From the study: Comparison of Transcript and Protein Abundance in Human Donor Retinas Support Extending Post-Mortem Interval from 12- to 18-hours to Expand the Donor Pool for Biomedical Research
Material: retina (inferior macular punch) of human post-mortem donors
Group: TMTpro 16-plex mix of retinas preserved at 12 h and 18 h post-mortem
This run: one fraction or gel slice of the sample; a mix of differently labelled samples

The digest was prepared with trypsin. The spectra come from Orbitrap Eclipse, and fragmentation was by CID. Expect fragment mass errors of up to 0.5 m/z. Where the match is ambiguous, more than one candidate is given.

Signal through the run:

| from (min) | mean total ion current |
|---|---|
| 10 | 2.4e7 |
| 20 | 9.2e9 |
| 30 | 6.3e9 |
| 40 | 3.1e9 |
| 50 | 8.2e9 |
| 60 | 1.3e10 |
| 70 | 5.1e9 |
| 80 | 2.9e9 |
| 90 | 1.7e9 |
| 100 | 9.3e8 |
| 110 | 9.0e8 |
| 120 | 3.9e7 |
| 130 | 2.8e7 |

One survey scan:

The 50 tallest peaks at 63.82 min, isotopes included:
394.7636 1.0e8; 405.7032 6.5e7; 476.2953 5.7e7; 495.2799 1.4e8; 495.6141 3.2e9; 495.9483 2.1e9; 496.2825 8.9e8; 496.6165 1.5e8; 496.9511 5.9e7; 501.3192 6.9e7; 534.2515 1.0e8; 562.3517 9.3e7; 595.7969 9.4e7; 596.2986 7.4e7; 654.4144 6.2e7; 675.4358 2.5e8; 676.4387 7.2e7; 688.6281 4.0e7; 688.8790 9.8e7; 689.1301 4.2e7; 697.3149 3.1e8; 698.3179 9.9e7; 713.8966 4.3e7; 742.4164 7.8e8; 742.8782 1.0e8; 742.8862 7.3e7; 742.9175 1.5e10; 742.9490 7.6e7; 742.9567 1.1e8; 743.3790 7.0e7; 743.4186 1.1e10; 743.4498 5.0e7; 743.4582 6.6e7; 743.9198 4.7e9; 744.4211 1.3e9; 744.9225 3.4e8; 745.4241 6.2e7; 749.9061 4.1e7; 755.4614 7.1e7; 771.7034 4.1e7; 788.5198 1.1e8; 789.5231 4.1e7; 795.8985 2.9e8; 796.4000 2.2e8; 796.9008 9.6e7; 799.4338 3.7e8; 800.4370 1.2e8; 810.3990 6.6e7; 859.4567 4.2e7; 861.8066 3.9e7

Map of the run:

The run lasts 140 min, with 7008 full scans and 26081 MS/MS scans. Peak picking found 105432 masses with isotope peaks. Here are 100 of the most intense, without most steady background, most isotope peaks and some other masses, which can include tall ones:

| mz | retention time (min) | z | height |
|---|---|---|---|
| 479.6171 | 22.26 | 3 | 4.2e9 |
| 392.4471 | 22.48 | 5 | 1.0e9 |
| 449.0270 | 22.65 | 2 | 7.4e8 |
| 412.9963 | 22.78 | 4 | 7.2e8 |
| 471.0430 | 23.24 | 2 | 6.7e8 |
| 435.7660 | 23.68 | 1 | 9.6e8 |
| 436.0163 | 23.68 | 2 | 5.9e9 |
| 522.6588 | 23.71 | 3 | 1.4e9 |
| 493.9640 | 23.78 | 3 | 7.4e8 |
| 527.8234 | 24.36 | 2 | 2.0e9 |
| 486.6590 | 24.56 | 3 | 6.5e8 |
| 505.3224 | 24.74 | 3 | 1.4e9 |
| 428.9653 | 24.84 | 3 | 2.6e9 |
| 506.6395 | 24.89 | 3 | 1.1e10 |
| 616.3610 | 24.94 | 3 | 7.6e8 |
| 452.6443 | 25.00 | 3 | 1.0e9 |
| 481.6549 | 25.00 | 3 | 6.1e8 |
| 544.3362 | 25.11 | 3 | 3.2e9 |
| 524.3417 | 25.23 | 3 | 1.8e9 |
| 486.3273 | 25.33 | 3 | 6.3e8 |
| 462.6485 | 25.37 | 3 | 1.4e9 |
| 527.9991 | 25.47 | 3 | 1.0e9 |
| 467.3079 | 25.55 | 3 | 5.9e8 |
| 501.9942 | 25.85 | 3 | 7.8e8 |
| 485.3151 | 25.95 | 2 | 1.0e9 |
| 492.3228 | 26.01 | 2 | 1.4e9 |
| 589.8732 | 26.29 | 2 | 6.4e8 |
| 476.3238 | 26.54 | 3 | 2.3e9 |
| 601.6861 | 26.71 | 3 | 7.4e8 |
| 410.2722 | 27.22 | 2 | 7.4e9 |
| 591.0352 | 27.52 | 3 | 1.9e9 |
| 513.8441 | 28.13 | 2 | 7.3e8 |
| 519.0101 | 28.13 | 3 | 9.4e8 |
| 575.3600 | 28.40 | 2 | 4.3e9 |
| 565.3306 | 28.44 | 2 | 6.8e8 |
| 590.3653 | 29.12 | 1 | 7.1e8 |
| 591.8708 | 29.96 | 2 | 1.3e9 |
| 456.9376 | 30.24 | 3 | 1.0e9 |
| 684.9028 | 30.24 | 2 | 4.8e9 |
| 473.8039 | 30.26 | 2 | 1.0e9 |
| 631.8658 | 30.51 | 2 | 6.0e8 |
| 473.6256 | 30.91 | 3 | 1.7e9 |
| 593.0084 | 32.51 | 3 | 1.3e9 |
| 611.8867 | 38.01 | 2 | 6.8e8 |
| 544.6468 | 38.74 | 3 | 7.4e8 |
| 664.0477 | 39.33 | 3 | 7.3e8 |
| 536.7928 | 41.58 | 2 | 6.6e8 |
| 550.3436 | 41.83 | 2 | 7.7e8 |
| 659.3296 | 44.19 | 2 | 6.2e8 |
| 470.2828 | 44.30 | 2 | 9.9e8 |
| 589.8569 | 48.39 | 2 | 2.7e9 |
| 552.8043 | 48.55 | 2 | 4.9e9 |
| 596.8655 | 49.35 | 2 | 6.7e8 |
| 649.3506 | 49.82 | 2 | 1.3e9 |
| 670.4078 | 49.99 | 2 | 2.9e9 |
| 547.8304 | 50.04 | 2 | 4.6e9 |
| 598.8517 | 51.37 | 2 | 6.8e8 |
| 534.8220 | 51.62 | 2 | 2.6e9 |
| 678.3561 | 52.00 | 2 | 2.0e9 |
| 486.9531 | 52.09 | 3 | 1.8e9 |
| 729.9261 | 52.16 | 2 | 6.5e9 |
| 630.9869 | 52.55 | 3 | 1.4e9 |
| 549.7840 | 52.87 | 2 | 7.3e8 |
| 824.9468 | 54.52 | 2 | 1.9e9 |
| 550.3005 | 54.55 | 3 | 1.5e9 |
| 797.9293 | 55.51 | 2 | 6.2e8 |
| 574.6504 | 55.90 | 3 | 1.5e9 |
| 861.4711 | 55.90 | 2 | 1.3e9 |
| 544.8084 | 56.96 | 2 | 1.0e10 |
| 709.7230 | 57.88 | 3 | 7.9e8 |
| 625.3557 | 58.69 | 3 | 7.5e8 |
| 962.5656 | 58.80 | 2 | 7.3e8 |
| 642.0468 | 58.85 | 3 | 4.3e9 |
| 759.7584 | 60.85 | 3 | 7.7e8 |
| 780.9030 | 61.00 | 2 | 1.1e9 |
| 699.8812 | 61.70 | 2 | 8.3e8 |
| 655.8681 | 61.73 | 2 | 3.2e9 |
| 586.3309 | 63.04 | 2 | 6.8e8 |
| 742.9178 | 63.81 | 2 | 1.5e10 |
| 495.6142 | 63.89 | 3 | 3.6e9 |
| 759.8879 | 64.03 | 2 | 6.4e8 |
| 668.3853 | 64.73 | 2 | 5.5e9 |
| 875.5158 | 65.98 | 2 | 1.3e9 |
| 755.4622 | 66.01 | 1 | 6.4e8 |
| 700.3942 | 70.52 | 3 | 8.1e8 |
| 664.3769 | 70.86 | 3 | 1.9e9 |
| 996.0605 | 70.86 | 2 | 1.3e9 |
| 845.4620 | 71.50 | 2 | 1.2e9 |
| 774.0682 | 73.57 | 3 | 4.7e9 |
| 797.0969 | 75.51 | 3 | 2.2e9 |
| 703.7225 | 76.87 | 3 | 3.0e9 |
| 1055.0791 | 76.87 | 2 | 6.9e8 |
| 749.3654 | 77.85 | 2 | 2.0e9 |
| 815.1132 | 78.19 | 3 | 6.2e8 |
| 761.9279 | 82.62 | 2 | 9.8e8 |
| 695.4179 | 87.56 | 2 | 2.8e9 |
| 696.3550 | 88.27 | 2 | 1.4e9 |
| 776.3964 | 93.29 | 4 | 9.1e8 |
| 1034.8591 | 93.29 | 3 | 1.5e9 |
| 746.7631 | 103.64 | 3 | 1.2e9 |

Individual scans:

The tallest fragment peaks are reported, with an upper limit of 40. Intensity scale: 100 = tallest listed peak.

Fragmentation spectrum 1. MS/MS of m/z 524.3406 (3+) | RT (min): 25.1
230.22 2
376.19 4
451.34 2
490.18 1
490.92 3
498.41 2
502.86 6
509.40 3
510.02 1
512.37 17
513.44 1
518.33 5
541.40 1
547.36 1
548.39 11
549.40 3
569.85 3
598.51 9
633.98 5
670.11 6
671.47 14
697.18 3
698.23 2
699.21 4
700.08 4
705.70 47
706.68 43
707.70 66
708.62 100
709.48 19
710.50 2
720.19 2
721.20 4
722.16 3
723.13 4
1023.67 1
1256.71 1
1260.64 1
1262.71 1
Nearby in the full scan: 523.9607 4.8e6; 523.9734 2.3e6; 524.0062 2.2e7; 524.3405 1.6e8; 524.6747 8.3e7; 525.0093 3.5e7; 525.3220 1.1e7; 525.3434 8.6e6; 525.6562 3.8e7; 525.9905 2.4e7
Peaks accounted for: 451.34 (y1 +K[TMTpro]); 548.39 (y2 +P); 490.92 (y3(2+) +K[TMTpro]); 569.85 (y5(2+) +GT); 598.51 (y6(2+) +G); 376.19 (b1 +[TMTpro]-A); 1023.67 (b5); 512.37 (b5(2+)); 518.33 (parent-H2O(3+)); 549.40 (y2 iso1)
Top hit: [TMTpro]-AGGTK[TMTpro]PK[TMTpro]
Est. probability: 90%
From: Histone H1.2 (H1-2, P16403)

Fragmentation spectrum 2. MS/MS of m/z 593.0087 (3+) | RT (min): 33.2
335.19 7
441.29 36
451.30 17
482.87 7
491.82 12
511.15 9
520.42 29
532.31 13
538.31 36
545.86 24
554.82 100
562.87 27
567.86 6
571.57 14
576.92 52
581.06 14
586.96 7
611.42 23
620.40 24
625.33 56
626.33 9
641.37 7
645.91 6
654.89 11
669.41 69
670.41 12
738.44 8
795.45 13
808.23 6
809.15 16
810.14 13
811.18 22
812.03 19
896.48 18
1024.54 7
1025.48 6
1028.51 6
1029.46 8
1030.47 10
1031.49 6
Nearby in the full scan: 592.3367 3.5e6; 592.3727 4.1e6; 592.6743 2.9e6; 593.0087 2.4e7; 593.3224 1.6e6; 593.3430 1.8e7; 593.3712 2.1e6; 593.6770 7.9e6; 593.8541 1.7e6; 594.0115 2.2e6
Peaks accounted for: 451.30 (y1 +K[TMTpro]); 538.31 (y2 +S); 625.33 (y3 +S); 738.44 (y4 +I); 795.45 (y5 +G); 896.48 (y6 +T); 554.82 (y8(2+) +PD); 532.31 (b2 +[TMTpro]-QV); 669.41 (b3 +H); 335.19 (b3(2+)); 441.29 (b5(2+) +PD); 491.82 (b6(2+) +T); 520.42 (b7(2+) +G); 576.92 (b8(2+) +I); 620.40 (b9(2+) +S); 545.86 (y8-H2O(2+)); 482.87 (b6-H2O(2+)); 567.86 (b8-H2O(2+)); 611.42 (b9-H2O(2+)); 654.89 (b10-H2O(2+)); 641.37 (a3); 586.96 (parent-H2O(3+)); 626.33 (y3 iso1); 670.41 (b3 iso1)
Top hit: [TMTpro]-QVHPDTGISSK[TMTpro]
Est. probability: 99%
From: Histone H2B type 1-D (H2BC5, P58876) (or a close relative)

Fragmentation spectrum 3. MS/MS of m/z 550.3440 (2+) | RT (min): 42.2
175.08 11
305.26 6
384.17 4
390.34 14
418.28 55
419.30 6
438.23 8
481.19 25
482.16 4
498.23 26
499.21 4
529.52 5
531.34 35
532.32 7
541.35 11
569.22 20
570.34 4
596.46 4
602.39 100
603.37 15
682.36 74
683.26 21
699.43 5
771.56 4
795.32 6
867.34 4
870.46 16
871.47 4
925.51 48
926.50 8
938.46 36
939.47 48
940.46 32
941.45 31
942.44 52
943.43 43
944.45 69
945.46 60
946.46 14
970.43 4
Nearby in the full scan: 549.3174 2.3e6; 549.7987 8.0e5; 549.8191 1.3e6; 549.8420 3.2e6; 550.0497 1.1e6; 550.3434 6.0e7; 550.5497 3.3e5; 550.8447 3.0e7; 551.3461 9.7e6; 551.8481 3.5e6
Peaks accounted for: 175.08 (y1 +R); 498.23 (y4 +PPE); 569.22 (y5 +A); 682.36 (y6 +I); 418.28 (b1 +[TMTpro]-I); 531.34 (b2 +I); 602.39 (b3 +A); 699.43 (b4 +P); 925.51 (b6 +PE); 384.17 (y3-NH3); 481.19 (y4-NH3); 390.34 (a1); 541.35 (parent-H2O(2+)); 419.30 (b1 iso1); 482.16 (y4-NH3 iso1); 499.21 (y4 iso1); 532.32 (b2 iso1); 570.34 (y5 iso1); 603.37 (b3 iso1); 683.26 (y6 iso1); 926.50 (b6 iso1)
Top hit: [TMTpro]-IIAPPER
Est. probability: 99%
From: Actin, cytoplasmic 2 (ACTG1, P63261) (or a close relative)

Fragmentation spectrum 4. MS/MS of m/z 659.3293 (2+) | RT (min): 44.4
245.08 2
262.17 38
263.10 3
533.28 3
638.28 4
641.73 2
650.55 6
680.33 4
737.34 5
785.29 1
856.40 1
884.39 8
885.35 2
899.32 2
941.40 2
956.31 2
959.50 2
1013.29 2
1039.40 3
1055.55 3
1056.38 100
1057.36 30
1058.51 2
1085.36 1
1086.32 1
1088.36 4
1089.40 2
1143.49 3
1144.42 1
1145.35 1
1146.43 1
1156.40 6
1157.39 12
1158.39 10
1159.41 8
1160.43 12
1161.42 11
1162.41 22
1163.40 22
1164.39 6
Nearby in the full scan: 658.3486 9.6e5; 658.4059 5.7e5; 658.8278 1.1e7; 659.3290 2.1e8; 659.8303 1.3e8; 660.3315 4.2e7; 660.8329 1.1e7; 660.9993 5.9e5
Peaks accounted for: 262.17 (y2 +SR); 638.28 (y6); 533.28 (b3 +[TMTpro]-GGN); 680.33 (b4 +F); 737.34 (b5 +G); 884.39 (b6 +F); 941.40 (b7 +G); 1056.38 (b8 +D); 1143.49 (b9 +S); 245.08 (y2-NH3); 1039.40 (b8-NH3); 885.35 (b6 iso1); 1057.36 (b8 iso1); 1144.42 (b9 iso1)
Top hit: [TMTpro]-GGNFGFGDSR
Est. probability: 99%
From: Heterogeneous nuclear ribonucleoproteins A2/B1 (HNRNPA2B1, P22626)

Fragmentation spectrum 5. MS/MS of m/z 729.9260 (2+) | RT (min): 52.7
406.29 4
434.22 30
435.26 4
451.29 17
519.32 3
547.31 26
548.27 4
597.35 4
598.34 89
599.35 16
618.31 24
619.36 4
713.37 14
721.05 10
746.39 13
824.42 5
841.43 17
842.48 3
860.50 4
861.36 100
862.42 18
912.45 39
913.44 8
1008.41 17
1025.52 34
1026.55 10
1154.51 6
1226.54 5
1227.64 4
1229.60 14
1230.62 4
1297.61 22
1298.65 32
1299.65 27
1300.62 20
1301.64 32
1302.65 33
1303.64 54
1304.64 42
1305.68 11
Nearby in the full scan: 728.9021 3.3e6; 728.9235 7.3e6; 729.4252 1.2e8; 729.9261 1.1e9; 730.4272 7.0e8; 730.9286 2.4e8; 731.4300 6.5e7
Peaks accounted for: 451.29 (y1 +K[TMTpro]); 598.34 (y2 +F); 713.37 (y3 +D); 841.43 (y4 +Q); 912.45 (y5 +A); 1025.52 (y6 +I); 434.22 (b1 +[TMTpro]-E); 547.31 (b2 +I); 618.31 (b3 +A); 746.39 (b4 +Q); 861.36 (b5 +D); 1008.41 (b6 +F); 824.42 (y4-NH3); 406.29 (a1); 519.32 (a2); 721.05 (parent-H2O(2+)); 435.26 (b1 iso1); 548.27 (b2 iso1); 599.35 (y2 iso1); 619.36 (b3 iso1); 842.48 (y4 iso1); 862.42 (b5 iso1); 913.44 (y5 iso1); 1026.55 (y6 iso1)
Top hit: [TMTpro]-EIAQDFK[TMTpro]
Est. probability: 99%
From: Histone H3.3 (H3-3A, P84243) (or a close relative)

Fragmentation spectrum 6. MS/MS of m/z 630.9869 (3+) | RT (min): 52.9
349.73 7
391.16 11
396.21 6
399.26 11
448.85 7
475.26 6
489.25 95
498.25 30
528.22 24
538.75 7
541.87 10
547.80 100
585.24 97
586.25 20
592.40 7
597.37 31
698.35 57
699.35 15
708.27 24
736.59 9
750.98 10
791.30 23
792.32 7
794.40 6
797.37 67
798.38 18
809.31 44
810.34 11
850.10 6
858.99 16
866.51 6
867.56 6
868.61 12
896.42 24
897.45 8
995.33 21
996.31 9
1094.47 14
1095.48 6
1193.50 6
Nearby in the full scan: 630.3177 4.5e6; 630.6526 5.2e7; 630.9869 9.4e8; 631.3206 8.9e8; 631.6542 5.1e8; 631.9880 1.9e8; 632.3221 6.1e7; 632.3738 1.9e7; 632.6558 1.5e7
Peaks accounted for: 391.16 (y3 +SER); 528.22 (y4 +H); 585.24 (y5 +G); 698.35 (y6 +L); 349.73 (y6(2+)); 797.37 (y7 +V); 399.26 (y7(2+)); 896.42 (y8 +V); 448.85 (y8(2+)); 541.87 (y9(2+) +W); 592.40 (y10(2+) +T); 736.59 (y13(2+) +C[Carbamidomethyl]GA); 708.27 (b4); 809.31 (b5 +T); 995.33 (b6 +W); 498.25 (b6(2+)); 1094.47 (b7 +V); 547.80 (b7(2+)); 1193.50 (b8 +V); 597.37 (b8(2+)); 750.98 (b11(2+) +LGH); 794.40 (b12(2+) +S); 858.99 (b13(2+) +E); 791.30 (b5-H2O); 538.75 (b7-H2O(2+)); 850.10 (b13-H2O(2+)); 586.25 (y5 iso1); 699.35 (y6 iso1); 792.32 (b5-H2O iso1); 798.38 (y7 iso1); 810.34 (b5 iso1); 897.45 (y8 iso1); 996.31 (b6 iso1); 1095.48 (b7 iso1)
Top hit: [TMTpro]-DC[Carbamidomethyl]GATWVVLGHSER
Est. probability: 99%
From: Triosephosphate isomerase (TPI1, P60174)

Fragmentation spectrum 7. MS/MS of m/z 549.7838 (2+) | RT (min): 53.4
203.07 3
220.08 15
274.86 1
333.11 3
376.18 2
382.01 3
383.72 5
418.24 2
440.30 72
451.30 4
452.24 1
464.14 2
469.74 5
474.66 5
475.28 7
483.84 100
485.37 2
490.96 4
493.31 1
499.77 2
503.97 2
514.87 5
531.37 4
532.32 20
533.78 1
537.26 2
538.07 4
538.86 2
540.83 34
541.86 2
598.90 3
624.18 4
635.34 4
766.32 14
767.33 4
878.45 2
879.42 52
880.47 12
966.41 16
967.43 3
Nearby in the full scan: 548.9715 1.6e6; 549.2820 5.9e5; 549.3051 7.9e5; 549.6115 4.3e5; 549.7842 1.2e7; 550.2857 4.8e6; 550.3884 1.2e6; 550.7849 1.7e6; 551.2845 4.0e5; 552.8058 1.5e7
Peaks accounted for: 220.08 (y2 +SN); 333.11 (y3 +L); 624.18 (y5 +C[Carbamidomethyl]M); 376.18 (b1 +[TMTpro]-A); 475.28 (b2 +V); 635.34 (b3 +C[Carbamidomethyl]); 766.32 (b4 +M); 879.42 (b5 +L); 966.41 (b6 +S); 203.07 (y2-NH3); 540.83 (parent-H2O(2+)); 767.33 (b4 iso1); 880.47 (b5 iso1); 967.43 (b6 iso1)
Top hit: [TMTpro]-AVC[Carbamidomethyl]MLSN
Est. probability: 99%
From: Tubulin alpha-1A chain (TUBA1A, Q71U36) (or a close relative)

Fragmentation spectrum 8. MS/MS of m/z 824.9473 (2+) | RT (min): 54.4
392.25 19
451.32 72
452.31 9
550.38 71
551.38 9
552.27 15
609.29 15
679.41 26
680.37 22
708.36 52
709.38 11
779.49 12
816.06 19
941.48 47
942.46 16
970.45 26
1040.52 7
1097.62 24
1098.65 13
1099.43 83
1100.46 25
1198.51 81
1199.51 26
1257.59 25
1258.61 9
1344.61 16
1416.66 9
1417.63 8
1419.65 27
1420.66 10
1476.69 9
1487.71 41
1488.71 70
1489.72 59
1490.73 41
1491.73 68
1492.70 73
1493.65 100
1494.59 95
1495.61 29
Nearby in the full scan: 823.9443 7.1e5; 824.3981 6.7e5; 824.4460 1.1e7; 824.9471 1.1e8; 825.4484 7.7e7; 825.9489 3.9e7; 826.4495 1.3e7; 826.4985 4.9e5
Peaks accounted for: 451.32 (y1 +K[TMTpro]); 550.38 (y2 +V); 679.41 (y3 +E); 941.48 (y5 +DF); 1040.52 (y6 +V); 1097.62 (y7 +G); 1257.59 (y8 +C[Carbamidomethyl]); 392.25 (b1 +[TMTpro]-S); 552.27 (b2 +C[Carbamidomethyl]); 609.29 (b3 +G); 708.36 (b4 +V); 970.45 (b6 +DF); 1099.43 (b7 +E); 1198.51 (b8 +V); 816.06 (parent-H2O(2+)); 452.31 (y1 iso1); 551.38 (y2 iso1); 709.38 (b4 iso1); 942.46 (y5 iso1); 1098.65 (y7 iso1); 1100.46 (b7 iso1); 1199.51 (b8 iso1); 1258.61 (y8 iso1)
Top hit: [TMTpro]-SC[Carbamidomethyl]GVDFEVK[TMTpro]
Est. probability: 99%
From: S-arrestin (SAG, P10523)

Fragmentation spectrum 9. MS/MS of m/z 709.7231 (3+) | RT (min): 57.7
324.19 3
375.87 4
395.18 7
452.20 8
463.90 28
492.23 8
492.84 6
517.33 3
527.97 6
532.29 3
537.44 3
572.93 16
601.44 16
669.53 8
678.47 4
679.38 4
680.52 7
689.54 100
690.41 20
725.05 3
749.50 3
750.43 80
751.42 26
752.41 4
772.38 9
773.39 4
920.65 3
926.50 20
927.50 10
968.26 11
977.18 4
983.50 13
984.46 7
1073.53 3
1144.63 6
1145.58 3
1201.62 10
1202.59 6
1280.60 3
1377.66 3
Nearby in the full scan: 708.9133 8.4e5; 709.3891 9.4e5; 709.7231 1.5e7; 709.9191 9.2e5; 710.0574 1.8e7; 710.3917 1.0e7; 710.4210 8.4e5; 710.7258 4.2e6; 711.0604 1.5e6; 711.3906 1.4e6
Peaks accounted for: 517.33 (y4); 772.38 (y7 +PSA); 926.50 (y9 +PG); 463.90 (y9(2+)); 983.50 (y10 +G); 492.23 (y10(2+)); 527.97 (y11(2+) +A); 1280.60 (y13 +PE); 1377.66 (y14 +P); 689.54 (y14(2+)); 725.05 (y15(2+) +A); 532.29 (b2 +[TMTpro]-VQ); 679.38 (b3 +F); 750.43 (b4 +A); 1073.53 (b7 +PPE); 1144.63 (b8 +A); 572.93 (b8(2+)); 1201.62 (b9 +G); 601.44 (b9(2+)); 678.47 (b11(2+) +PG); 920.65 (b16(2+)); 977.18 (b17(2+) +I); 680.52 (y14-H2O(2+)); 669.53 (b11-H2O(2+)); 968.26 (b17-H2O(2+)); 751.42 (b4 iso1); 773.39 (y7 iso1); 984.46 (y10 iso1); 1145.58 (b8 iso1); 1202.59 (b9 iso1)
Top hit: [TMTpro]-VQFAPPEAGPGPSAQTIR
Est. probability: 99%
From: Arrestin-C (ARR3, P36575)

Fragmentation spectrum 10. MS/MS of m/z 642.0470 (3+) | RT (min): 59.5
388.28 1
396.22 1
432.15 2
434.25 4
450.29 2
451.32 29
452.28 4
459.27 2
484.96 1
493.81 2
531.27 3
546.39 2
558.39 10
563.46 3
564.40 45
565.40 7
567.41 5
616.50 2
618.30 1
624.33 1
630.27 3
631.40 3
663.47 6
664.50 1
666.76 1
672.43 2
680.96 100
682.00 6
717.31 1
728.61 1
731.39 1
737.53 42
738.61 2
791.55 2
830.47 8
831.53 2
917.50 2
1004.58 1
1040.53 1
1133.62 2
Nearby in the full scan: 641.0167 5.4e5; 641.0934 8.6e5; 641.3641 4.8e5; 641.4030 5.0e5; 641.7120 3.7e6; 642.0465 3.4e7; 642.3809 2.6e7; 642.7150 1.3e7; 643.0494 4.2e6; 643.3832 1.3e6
Peaks accounted for: 451.32 (y1 +K[TMTpro]); 564.40 (y2 +L); 663.47 (y3 +V); 791.55 (y4 +Q); 531.27 (b2 +[TMTpro]-EP); 830.47 (b5 +ISV); 917.50 (b6 +S); 459.27 (b6(2+)); 1004.58 (b7 +S); 1133.62 (b8 +E); 567.41 (b8(2+)); 631.40 (b9(2+) +Q); 680.96 (b10(2+) +V); 737.53 (b11(2+) +L); 450.29 (b6-H2O(2+)); 558.39 (b8-H2O(2+)); 452.28 (y1 iso1); 565.40 (y2 iso1); 664.50 (y3 iso1); 831.53 (b5 iso1)
Top hit: [TMTpro]-EPISVSSEQVLK[TMTpro]
Est. probability: 99%
From: Carbonic anhydrase 2 (CA2, P00918)

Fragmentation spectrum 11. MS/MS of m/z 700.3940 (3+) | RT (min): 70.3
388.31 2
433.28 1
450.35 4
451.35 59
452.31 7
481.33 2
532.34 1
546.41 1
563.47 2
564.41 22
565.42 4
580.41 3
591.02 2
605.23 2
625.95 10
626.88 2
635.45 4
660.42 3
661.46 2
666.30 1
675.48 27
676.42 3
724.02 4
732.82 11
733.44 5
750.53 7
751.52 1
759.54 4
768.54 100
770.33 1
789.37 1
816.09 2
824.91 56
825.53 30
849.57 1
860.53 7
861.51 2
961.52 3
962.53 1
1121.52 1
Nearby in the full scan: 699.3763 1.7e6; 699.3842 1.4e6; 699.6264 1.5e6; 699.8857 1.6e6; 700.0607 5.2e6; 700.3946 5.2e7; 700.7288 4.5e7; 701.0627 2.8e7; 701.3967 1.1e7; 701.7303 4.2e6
Peaks accounted for: 451.35 (y1 +K[TMTpro]); 564.41 (y2 +L); 635.45 (y3 +A); 750.53 (y4 +D); 660.42 (b3 +[TMTpro]-QVQ); 860.53 (b5 +SL); 625.95 (b8(2+) +TC[Carbamidomethyl]E); 675.48 (b9(2+) +V); 732.82 (b10(2+) +D); 768.54 (b11(2+) +A); 824.91 (b12(2+) +L); 724.02 (b10-H2O(2+)); 759.54 (b11-H2O(2+)); 452.31 (y1 iso1); 565.42 (y2 iso1); 661.46 (b3 iso1); 751.52 (y4 iso1); 861.51 (b5 iso1)
Top hit: [TMTpro]-QVQSLTC[Carbamidomethyl]EVDALK[TMTpro]
Est. probability: 99%
From: Vimentin (VIM, P08670)

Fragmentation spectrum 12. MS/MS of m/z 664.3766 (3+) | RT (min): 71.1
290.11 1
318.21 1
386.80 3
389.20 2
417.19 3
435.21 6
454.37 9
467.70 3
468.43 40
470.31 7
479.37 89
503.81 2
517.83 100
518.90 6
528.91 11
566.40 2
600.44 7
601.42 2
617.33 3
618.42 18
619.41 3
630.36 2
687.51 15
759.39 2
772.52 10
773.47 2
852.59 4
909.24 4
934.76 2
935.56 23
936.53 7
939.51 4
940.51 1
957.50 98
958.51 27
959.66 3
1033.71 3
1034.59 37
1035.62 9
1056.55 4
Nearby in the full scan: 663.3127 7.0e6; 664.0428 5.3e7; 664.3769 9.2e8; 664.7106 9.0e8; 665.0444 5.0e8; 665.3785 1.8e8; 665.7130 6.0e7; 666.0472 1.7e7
Peaks accounted for: 630.36 (y5); 759.39 (y6 +E); 957.50 (y8 +PT); 479.37 (y8(2+)); 1056.55 (y9 +V); 528.91 (y9(2+)); 618.42 (b3 +[TMTpro]-LVT); 772.52 (b5 +PG); 386.80 (b5(2+)); 935.56 (b6 +Y); 468.43 (b6(2+)); 1034.59 (b7 +V); 517.83 (b7(2+)); 617.33 (b9(2+) +PT); 852.59 (b13(2+)); 909.24 (b14(2+) +L); 939.51 (y8-H2O); 470.31 (y8-H2O(2+)); 600.44 (b3-H2O); 687.51 (y12(2+) or a4); 601.42 (b3-H2O iso1); 619.41 (b3 iso1); 773.47 (b5 iso1); 936.53 (b6 iso1); 940.51 (y8-H2O iso1); 958.51 (y8 iso1); 1035.62 (b7 iso1)
Top hit: [TMTpro]-LVTPGYVPTEQDVLR
Est. probability: 99%
From: Guanine nucleotide-binding protein G(t) subunit alpha-1 (GNAT1, P11488)

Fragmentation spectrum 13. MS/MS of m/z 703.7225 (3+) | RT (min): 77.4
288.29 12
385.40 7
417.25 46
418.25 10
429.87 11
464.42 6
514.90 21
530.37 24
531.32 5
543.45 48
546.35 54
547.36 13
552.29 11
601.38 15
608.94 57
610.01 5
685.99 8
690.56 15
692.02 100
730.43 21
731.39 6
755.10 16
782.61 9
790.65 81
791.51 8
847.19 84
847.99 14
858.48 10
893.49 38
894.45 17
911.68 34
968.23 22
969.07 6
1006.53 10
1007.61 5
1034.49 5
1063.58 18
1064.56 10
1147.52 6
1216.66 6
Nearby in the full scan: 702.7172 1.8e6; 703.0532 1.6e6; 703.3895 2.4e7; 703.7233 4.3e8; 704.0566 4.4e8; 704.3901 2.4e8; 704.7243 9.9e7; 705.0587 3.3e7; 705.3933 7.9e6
Peaks accounted for: 288.29 (y2 +LR); 417.25 (y3 +E); 530.37 (y4 +L); 601.38 (y5 +A); 893.49 (y7 +YE); 1006.53 (y8 +I); 1063.58 (y9 +G); 782.61 (y15(2+)); 546.35 (b3 +[TMTpro]-AAV); 858.48 (b7); 429.87 (b7(2+)); 552.29 (b10(2+) +STG); 1216.66 (b11 +I); 608.94 (b11(2+)); 755.10 (b13(2+) +YE); 790.65 (b14(2+) +A); 847.19 (b15(2+) +L); 911.68 (b16(2+) +E); 968.23 (b17(2+) +L); 1147.52 (y10-NH3); 514.90 (b9-H2O(2+)); 543.45 (b10-H2O(2+)); 690.56 (y13(2+) or b12(2+)); 730.43 (y6 or b5); 418.25 (y3 iso1); 531.32 (y4 iso1); 547.36 (b3 iso1); 894.45 (y7 iso1); 1007.61 (y8 iso1); 1064.56 (y9 iso1)
Top hit: [TMTpro]-AAVPSGASTGIYEALELR
Est. probability: 99%
From: Gamma-enolase (ENO2, P09104) (or a close relative)

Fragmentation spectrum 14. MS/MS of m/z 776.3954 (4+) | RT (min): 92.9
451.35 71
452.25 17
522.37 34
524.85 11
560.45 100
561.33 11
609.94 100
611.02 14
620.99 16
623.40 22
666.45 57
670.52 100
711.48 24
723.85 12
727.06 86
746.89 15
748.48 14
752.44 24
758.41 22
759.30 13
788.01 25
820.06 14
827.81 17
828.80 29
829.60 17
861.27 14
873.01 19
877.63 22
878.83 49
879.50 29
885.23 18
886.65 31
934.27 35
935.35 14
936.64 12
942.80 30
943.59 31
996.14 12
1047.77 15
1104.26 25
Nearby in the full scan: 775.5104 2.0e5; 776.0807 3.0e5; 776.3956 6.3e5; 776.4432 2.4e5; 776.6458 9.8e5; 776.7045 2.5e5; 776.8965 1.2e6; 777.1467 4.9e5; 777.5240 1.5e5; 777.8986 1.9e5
Peaks accounted for: 451.35 (y1 +K[TMTpro]); 522.37 (y2 +A); 623.40 (y3 +T); 752.44 (y4 +E); 828.80 (y13(2+)); 886.65 (y14(2+) +D); 560.45 (b9(2+)); 609.94 (b10(2+) +V); 723.85 (b12(2+) +LD); 788.01 (b14(2+) +GA); 1047.77 (b18(2+)); 1104.26 (b19(2+) +L); 879.50 (y6-NH3); 820.06 (y13-H2O(2+)); 452.25 (y1 iso1)
Top hit: [TMTpro]-AEGSDVANAVLDGADC[Carbamidomethyl]IMLSGETAK[TMTpro]
Est. probability: 90%
From: Pyruvate kinase PKM (PKM, P14618)

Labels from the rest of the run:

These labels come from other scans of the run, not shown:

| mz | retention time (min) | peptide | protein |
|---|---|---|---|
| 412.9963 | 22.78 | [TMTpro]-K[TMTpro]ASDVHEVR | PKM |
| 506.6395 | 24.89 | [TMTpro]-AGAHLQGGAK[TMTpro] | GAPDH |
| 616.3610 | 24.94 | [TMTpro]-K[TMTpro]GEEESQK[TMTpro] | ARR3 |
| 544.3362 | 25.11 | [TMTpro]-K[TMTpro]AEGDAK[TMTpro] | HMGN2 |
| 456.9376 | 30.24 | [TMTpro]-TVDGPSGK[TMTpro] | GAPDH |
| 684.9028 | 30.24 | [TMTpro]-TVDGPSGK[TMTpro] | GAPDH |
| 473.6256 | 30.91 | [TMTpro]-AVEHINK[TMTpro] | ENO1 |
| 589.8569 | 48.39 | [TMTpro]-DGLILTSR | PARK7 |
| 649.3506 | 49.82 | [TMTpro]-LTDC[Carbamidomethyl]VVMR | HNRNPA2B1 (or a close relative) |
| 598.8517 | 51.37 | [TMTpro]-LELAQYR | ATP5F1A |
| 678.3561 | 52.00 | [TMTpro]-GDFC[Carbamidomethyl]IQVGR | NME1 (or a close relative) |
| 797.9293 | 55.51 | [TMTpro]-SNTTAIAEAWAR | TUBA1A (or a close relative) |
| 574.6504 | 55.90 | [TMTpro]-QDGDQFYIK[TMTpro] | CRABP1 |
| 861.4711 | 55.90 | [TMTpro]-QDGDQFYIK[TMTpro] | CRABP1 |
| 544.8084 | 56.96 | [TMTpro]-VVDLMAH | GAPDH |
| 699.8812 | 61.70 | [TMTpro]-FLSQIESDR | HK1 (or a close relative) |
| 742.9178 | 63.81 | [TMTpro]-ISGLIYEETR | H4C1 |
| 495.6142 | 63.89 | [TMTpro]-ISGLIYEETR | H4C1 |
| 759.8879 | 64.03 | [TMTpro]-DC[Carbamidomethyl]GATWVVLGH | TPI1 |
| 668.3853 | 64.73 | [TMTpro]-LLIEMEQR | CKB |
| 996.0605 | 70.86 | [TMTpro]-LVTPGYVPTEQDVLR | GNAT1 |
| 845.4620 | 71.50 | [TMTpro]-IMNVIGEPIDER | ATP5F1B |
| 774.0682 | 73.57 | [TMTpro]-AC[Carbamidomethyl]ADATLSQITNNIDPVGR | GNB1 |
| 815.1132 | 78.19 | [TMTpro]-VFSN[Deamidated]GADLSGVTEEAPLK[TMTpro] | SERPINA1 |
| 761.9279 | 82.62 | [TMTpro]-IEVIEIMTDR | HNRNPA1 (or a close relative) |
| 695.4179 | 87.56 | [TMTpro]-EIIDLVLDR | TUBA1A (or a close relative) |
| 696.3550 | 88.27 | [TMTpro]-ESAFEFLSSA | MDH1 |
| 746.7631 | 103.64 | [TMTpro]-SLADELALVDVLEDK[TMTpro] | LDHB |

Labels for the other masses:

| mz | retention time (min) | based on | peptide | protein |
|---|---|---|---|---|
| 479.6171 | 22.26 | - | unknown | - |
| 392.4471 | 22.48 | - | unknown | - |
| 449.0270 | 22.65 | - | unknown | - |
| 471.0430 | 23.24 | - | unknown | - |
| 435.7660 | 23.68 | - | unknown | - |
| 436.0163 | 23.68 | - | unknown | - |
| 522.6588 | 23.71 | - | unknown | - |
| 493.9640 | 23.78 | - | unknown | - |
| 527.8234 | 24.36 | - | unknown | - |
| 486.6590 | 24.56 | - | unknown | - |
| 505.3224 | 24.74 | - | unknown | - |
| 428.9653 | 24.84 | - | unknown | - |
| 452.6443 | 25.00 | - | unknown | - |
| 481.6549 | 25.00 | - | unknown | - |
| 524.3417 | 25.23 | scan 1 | [TMTpro]-AGGTK[TMTpro]PK[TMTpro] | H1-2 |
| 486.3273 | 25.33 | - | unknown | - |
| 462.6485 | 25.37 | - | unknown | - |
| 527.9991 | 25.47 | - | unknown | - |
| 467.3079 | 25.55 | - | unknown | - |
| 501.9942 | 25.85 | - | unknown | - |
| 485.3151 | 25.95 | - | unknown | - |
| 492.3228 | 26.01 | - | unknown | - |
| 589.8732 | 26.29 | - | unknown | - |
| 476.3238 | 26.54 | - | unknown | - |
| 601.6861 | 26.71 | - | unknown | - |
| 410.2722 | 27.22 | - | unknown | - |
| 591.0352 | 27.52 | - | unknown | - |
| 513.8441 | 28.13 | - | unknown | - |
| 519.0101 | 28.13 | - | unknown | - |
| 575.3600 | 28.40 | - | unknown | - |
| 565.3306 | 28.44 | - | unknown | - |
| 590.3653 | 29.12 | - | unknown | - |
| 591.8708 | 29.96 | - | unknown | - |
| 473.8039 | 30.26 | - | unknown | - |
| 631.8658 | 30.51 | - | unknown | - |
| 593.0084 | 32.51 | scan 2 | [TMTpro]-QVHPDTGISSK[TMTpro] | H2BC5 (or a close relative) |
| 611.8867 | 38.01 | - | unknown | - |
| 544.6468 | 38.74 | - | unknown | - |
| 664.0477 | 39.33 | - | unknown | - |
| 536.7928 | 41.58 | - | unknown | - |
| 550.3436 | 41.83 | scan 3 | [TMTpro]-IIAPPER | ACTG1 (or a close relative) |
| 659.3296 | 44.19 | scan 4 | [TMTpro]-GGNFGFGDSR | HNRNPA2B1 |
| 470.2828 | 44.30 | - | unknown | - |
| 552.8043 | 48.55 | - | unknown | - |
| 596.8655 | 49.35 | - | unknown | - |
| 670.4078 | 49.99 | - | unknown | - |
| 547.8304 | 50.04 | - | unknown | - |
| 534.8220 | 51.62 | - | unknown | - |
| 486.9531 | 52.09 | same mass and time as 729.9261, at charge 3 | [TMTpro]-EIAQDFK[TMTpro] | H3-3A (or a close relative) |
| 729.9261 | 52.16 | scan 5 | [TMTpro]-EIAQDFK[TMTpro] | H3-3A (or a close relative) |
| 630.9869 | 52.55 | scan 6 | [TMTpro]-DC[Carbamidomethyl]GATWVVLGHSER | TPI1 |
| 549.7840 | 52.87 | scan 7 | [TMTpro]-AVC[Carbamidomethyl]MLSN | TUBA1A (or a close relative) |
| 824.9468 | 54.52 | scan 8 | [TMTpro]-SC[Carbamidomethyl]GVDFEVK[TMTpro] | SAG |
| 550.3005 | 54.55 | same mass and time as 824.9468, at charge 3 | [TMTpro]-SC[Carbamidomethyl]GVDFEVK[TMTpro] | SAG |
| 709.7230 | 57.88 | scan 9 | [TMTpro]-VQFAPPEAGPGPSAQTIR | ARR3 |
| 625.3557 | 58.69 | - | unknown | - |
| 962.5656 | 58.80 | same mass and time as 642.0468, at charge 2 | [TMTpro]-EPISVSSEQVLK[TMTpro] | CA2 |
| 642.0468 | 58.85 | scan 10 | [TMTpro]-EPISVSSEQVLK[TMTpro] | CA2 |
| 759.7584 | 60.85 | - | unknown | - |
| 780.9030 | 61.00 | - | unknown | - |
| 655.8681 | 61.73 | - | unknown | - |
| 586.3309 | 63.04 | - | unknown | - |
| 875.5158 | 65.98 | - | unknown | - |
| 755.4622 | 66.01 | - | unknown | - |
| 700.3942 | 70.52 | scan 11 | [TMTpro]-QVQSLTC[Carbamidomethyl]EVDALK[TMTpro] | VIM |
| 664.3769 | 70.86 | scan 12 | [TMTpro]-LVTPGYVPTEQDVLR | GNAT1 |
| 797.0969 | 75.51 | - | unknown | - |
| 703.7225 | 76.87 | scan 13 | [TMTpro]-AAVPSGASTGIYEALELR | ENO2 (or a close relative) |
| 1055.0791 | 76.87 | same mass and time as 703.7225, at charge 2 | [TMTpro]-AAVPSGASTGIYEALELR | ENO2 (or a close relative) |
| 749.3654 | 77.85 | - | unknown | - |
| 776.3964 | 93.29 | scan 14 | [TMTpro]-AEGSDVANAVLDGADC[Carbamidomethyl]IMLSGETAK[TMTpro] | PKM |
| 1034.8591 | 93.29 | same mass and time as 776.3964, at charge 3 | [TMTpro]-AEGSDVANAVLDGADC[Carbamidomethyl]IMLSGETAK[TMTpro] | PKM |

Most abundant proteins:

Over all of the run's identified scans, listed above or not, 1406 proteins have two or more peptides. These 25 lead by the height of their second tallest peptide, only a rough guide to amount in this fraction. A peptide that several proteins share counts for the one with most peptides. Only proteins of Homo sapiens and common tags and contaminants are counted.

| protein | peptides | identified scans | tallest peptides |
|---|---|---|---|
| Glyceraldehyde-3-phosphate dehydrogenase (GAPDH, P04406) | 19 | 46 | 1.1e10 1.0e10 4.8e9 |
| Pyruvate kinase PKM (PKM, P14618) | 24 | 101 | 1.9e9 9.1e8 7.2e8 |
| Arrestin-C (ARR3, P36575) | 10 | 15 | 7.9e8 7.6e8 4.4e8 |
| Tubulin alpha-1A chain (TUBA1A, Q71U36) (or a close relative) | 21 | 102 | 2.8e9 7.3e8 6.2e8 |
| ATP synthase F(1) complex subunit alpha, mitochondrial (ATP5F1A, P25705) | 16 | 24 | 7.8e8 6.8e8 1.2e8 |
| Triosephosphate isomerase (TPI1, P60174) | 8 | 18 | 1.4e9 6.4e8 1.6e8 |
| Heterogeneous nuclear ribonucleoproteins A2/B1 (HNRNPA2B1, P22626) | 11 | 27 | 1.3e9 6.2e8 8.4e7 |
| Carbonic anhydrase 2 (CA2, P00918) | 10 | 19 | 4.3e9 5.2e8 2.6e8 |
| Alpha-enolase (ENO1, P06733) | 14 | 41 | 1.7e9 4.7e8 2.8e7 |
| Guanine nucleotide-binding protein G(I)/G(S)/G(T) subunit beta-1 (GNB1, P62873) | 5 | 9 | 4.7e9 4.4e8 2.2e6 |
| Histone H1.2 (H1-2, P16403) | 8 | 9 | 1.8e9 4.2e8 2.5e8 |
| S-arrestin (SAG, P10523) | 13 | 31 | 1.9e9 3.9e8 2.4e8 |
| Vimentin (VIM, P08670) | 18 | 42 | 8.1e8 3.8e8 2.2e8 |
| Gamma-enolase (ENO2, P09104) | 15 | 71 | 3.0e9 3.2e8 4.4e7 |
| 14-3-3 protein epsilon (YWHAE, P62258) | 8 | 18 | 3.9e8 3.1e8 4.5e7 |
| Creatine kinase B-type (CKB, P12277) | 18 | 38 | 5.5e9 2.9e8 2.2e8 |
| Retinol-binding protein 3 (RBP3, P10745) | 27 | 42 | 3.2e8 2.7e8 1.8e8 |
| Parkinson disease protein 7 (PARK7, Q99497) | 3 | 5 | 2.7e9 2.3e8 3.0e7 |
| Calnexin (CANX, P27824) | 7 | 11 | 2.7e8 2.1e8 8.6e7 |
| Glucose-6-phosphate isomerase (GPI, P06744) | 6 | 6 | 4.3e8 2.1e8 3.5e7 |
| Glial fibrillary acidic protein (GFAP, P14136) | 6 | 9 | 3.1e8 2.0e8 8.1e7 |
| Heterochromatin protein 1-binding protein 3 (HP1BP3, Q5SSJ5) | 7 | 7 | 3.0e8 2.0e8 1.1e8 |
| Actin, cytoplasmic 2 (ACTG1, P63261) (or a close relative) | 16 | 26 | 7.7e8 1.9e8 6.3e7 |
| Hexokinase-1 (HK1, P19367) | 16 | 20 | 8.3e8 1.9e8 1.2e8 |
| Retinaldehyde-binding protein 1 (RLBP1, P12271) | 12 | 45 | 3.3e8 1.7e8 1.4e8 |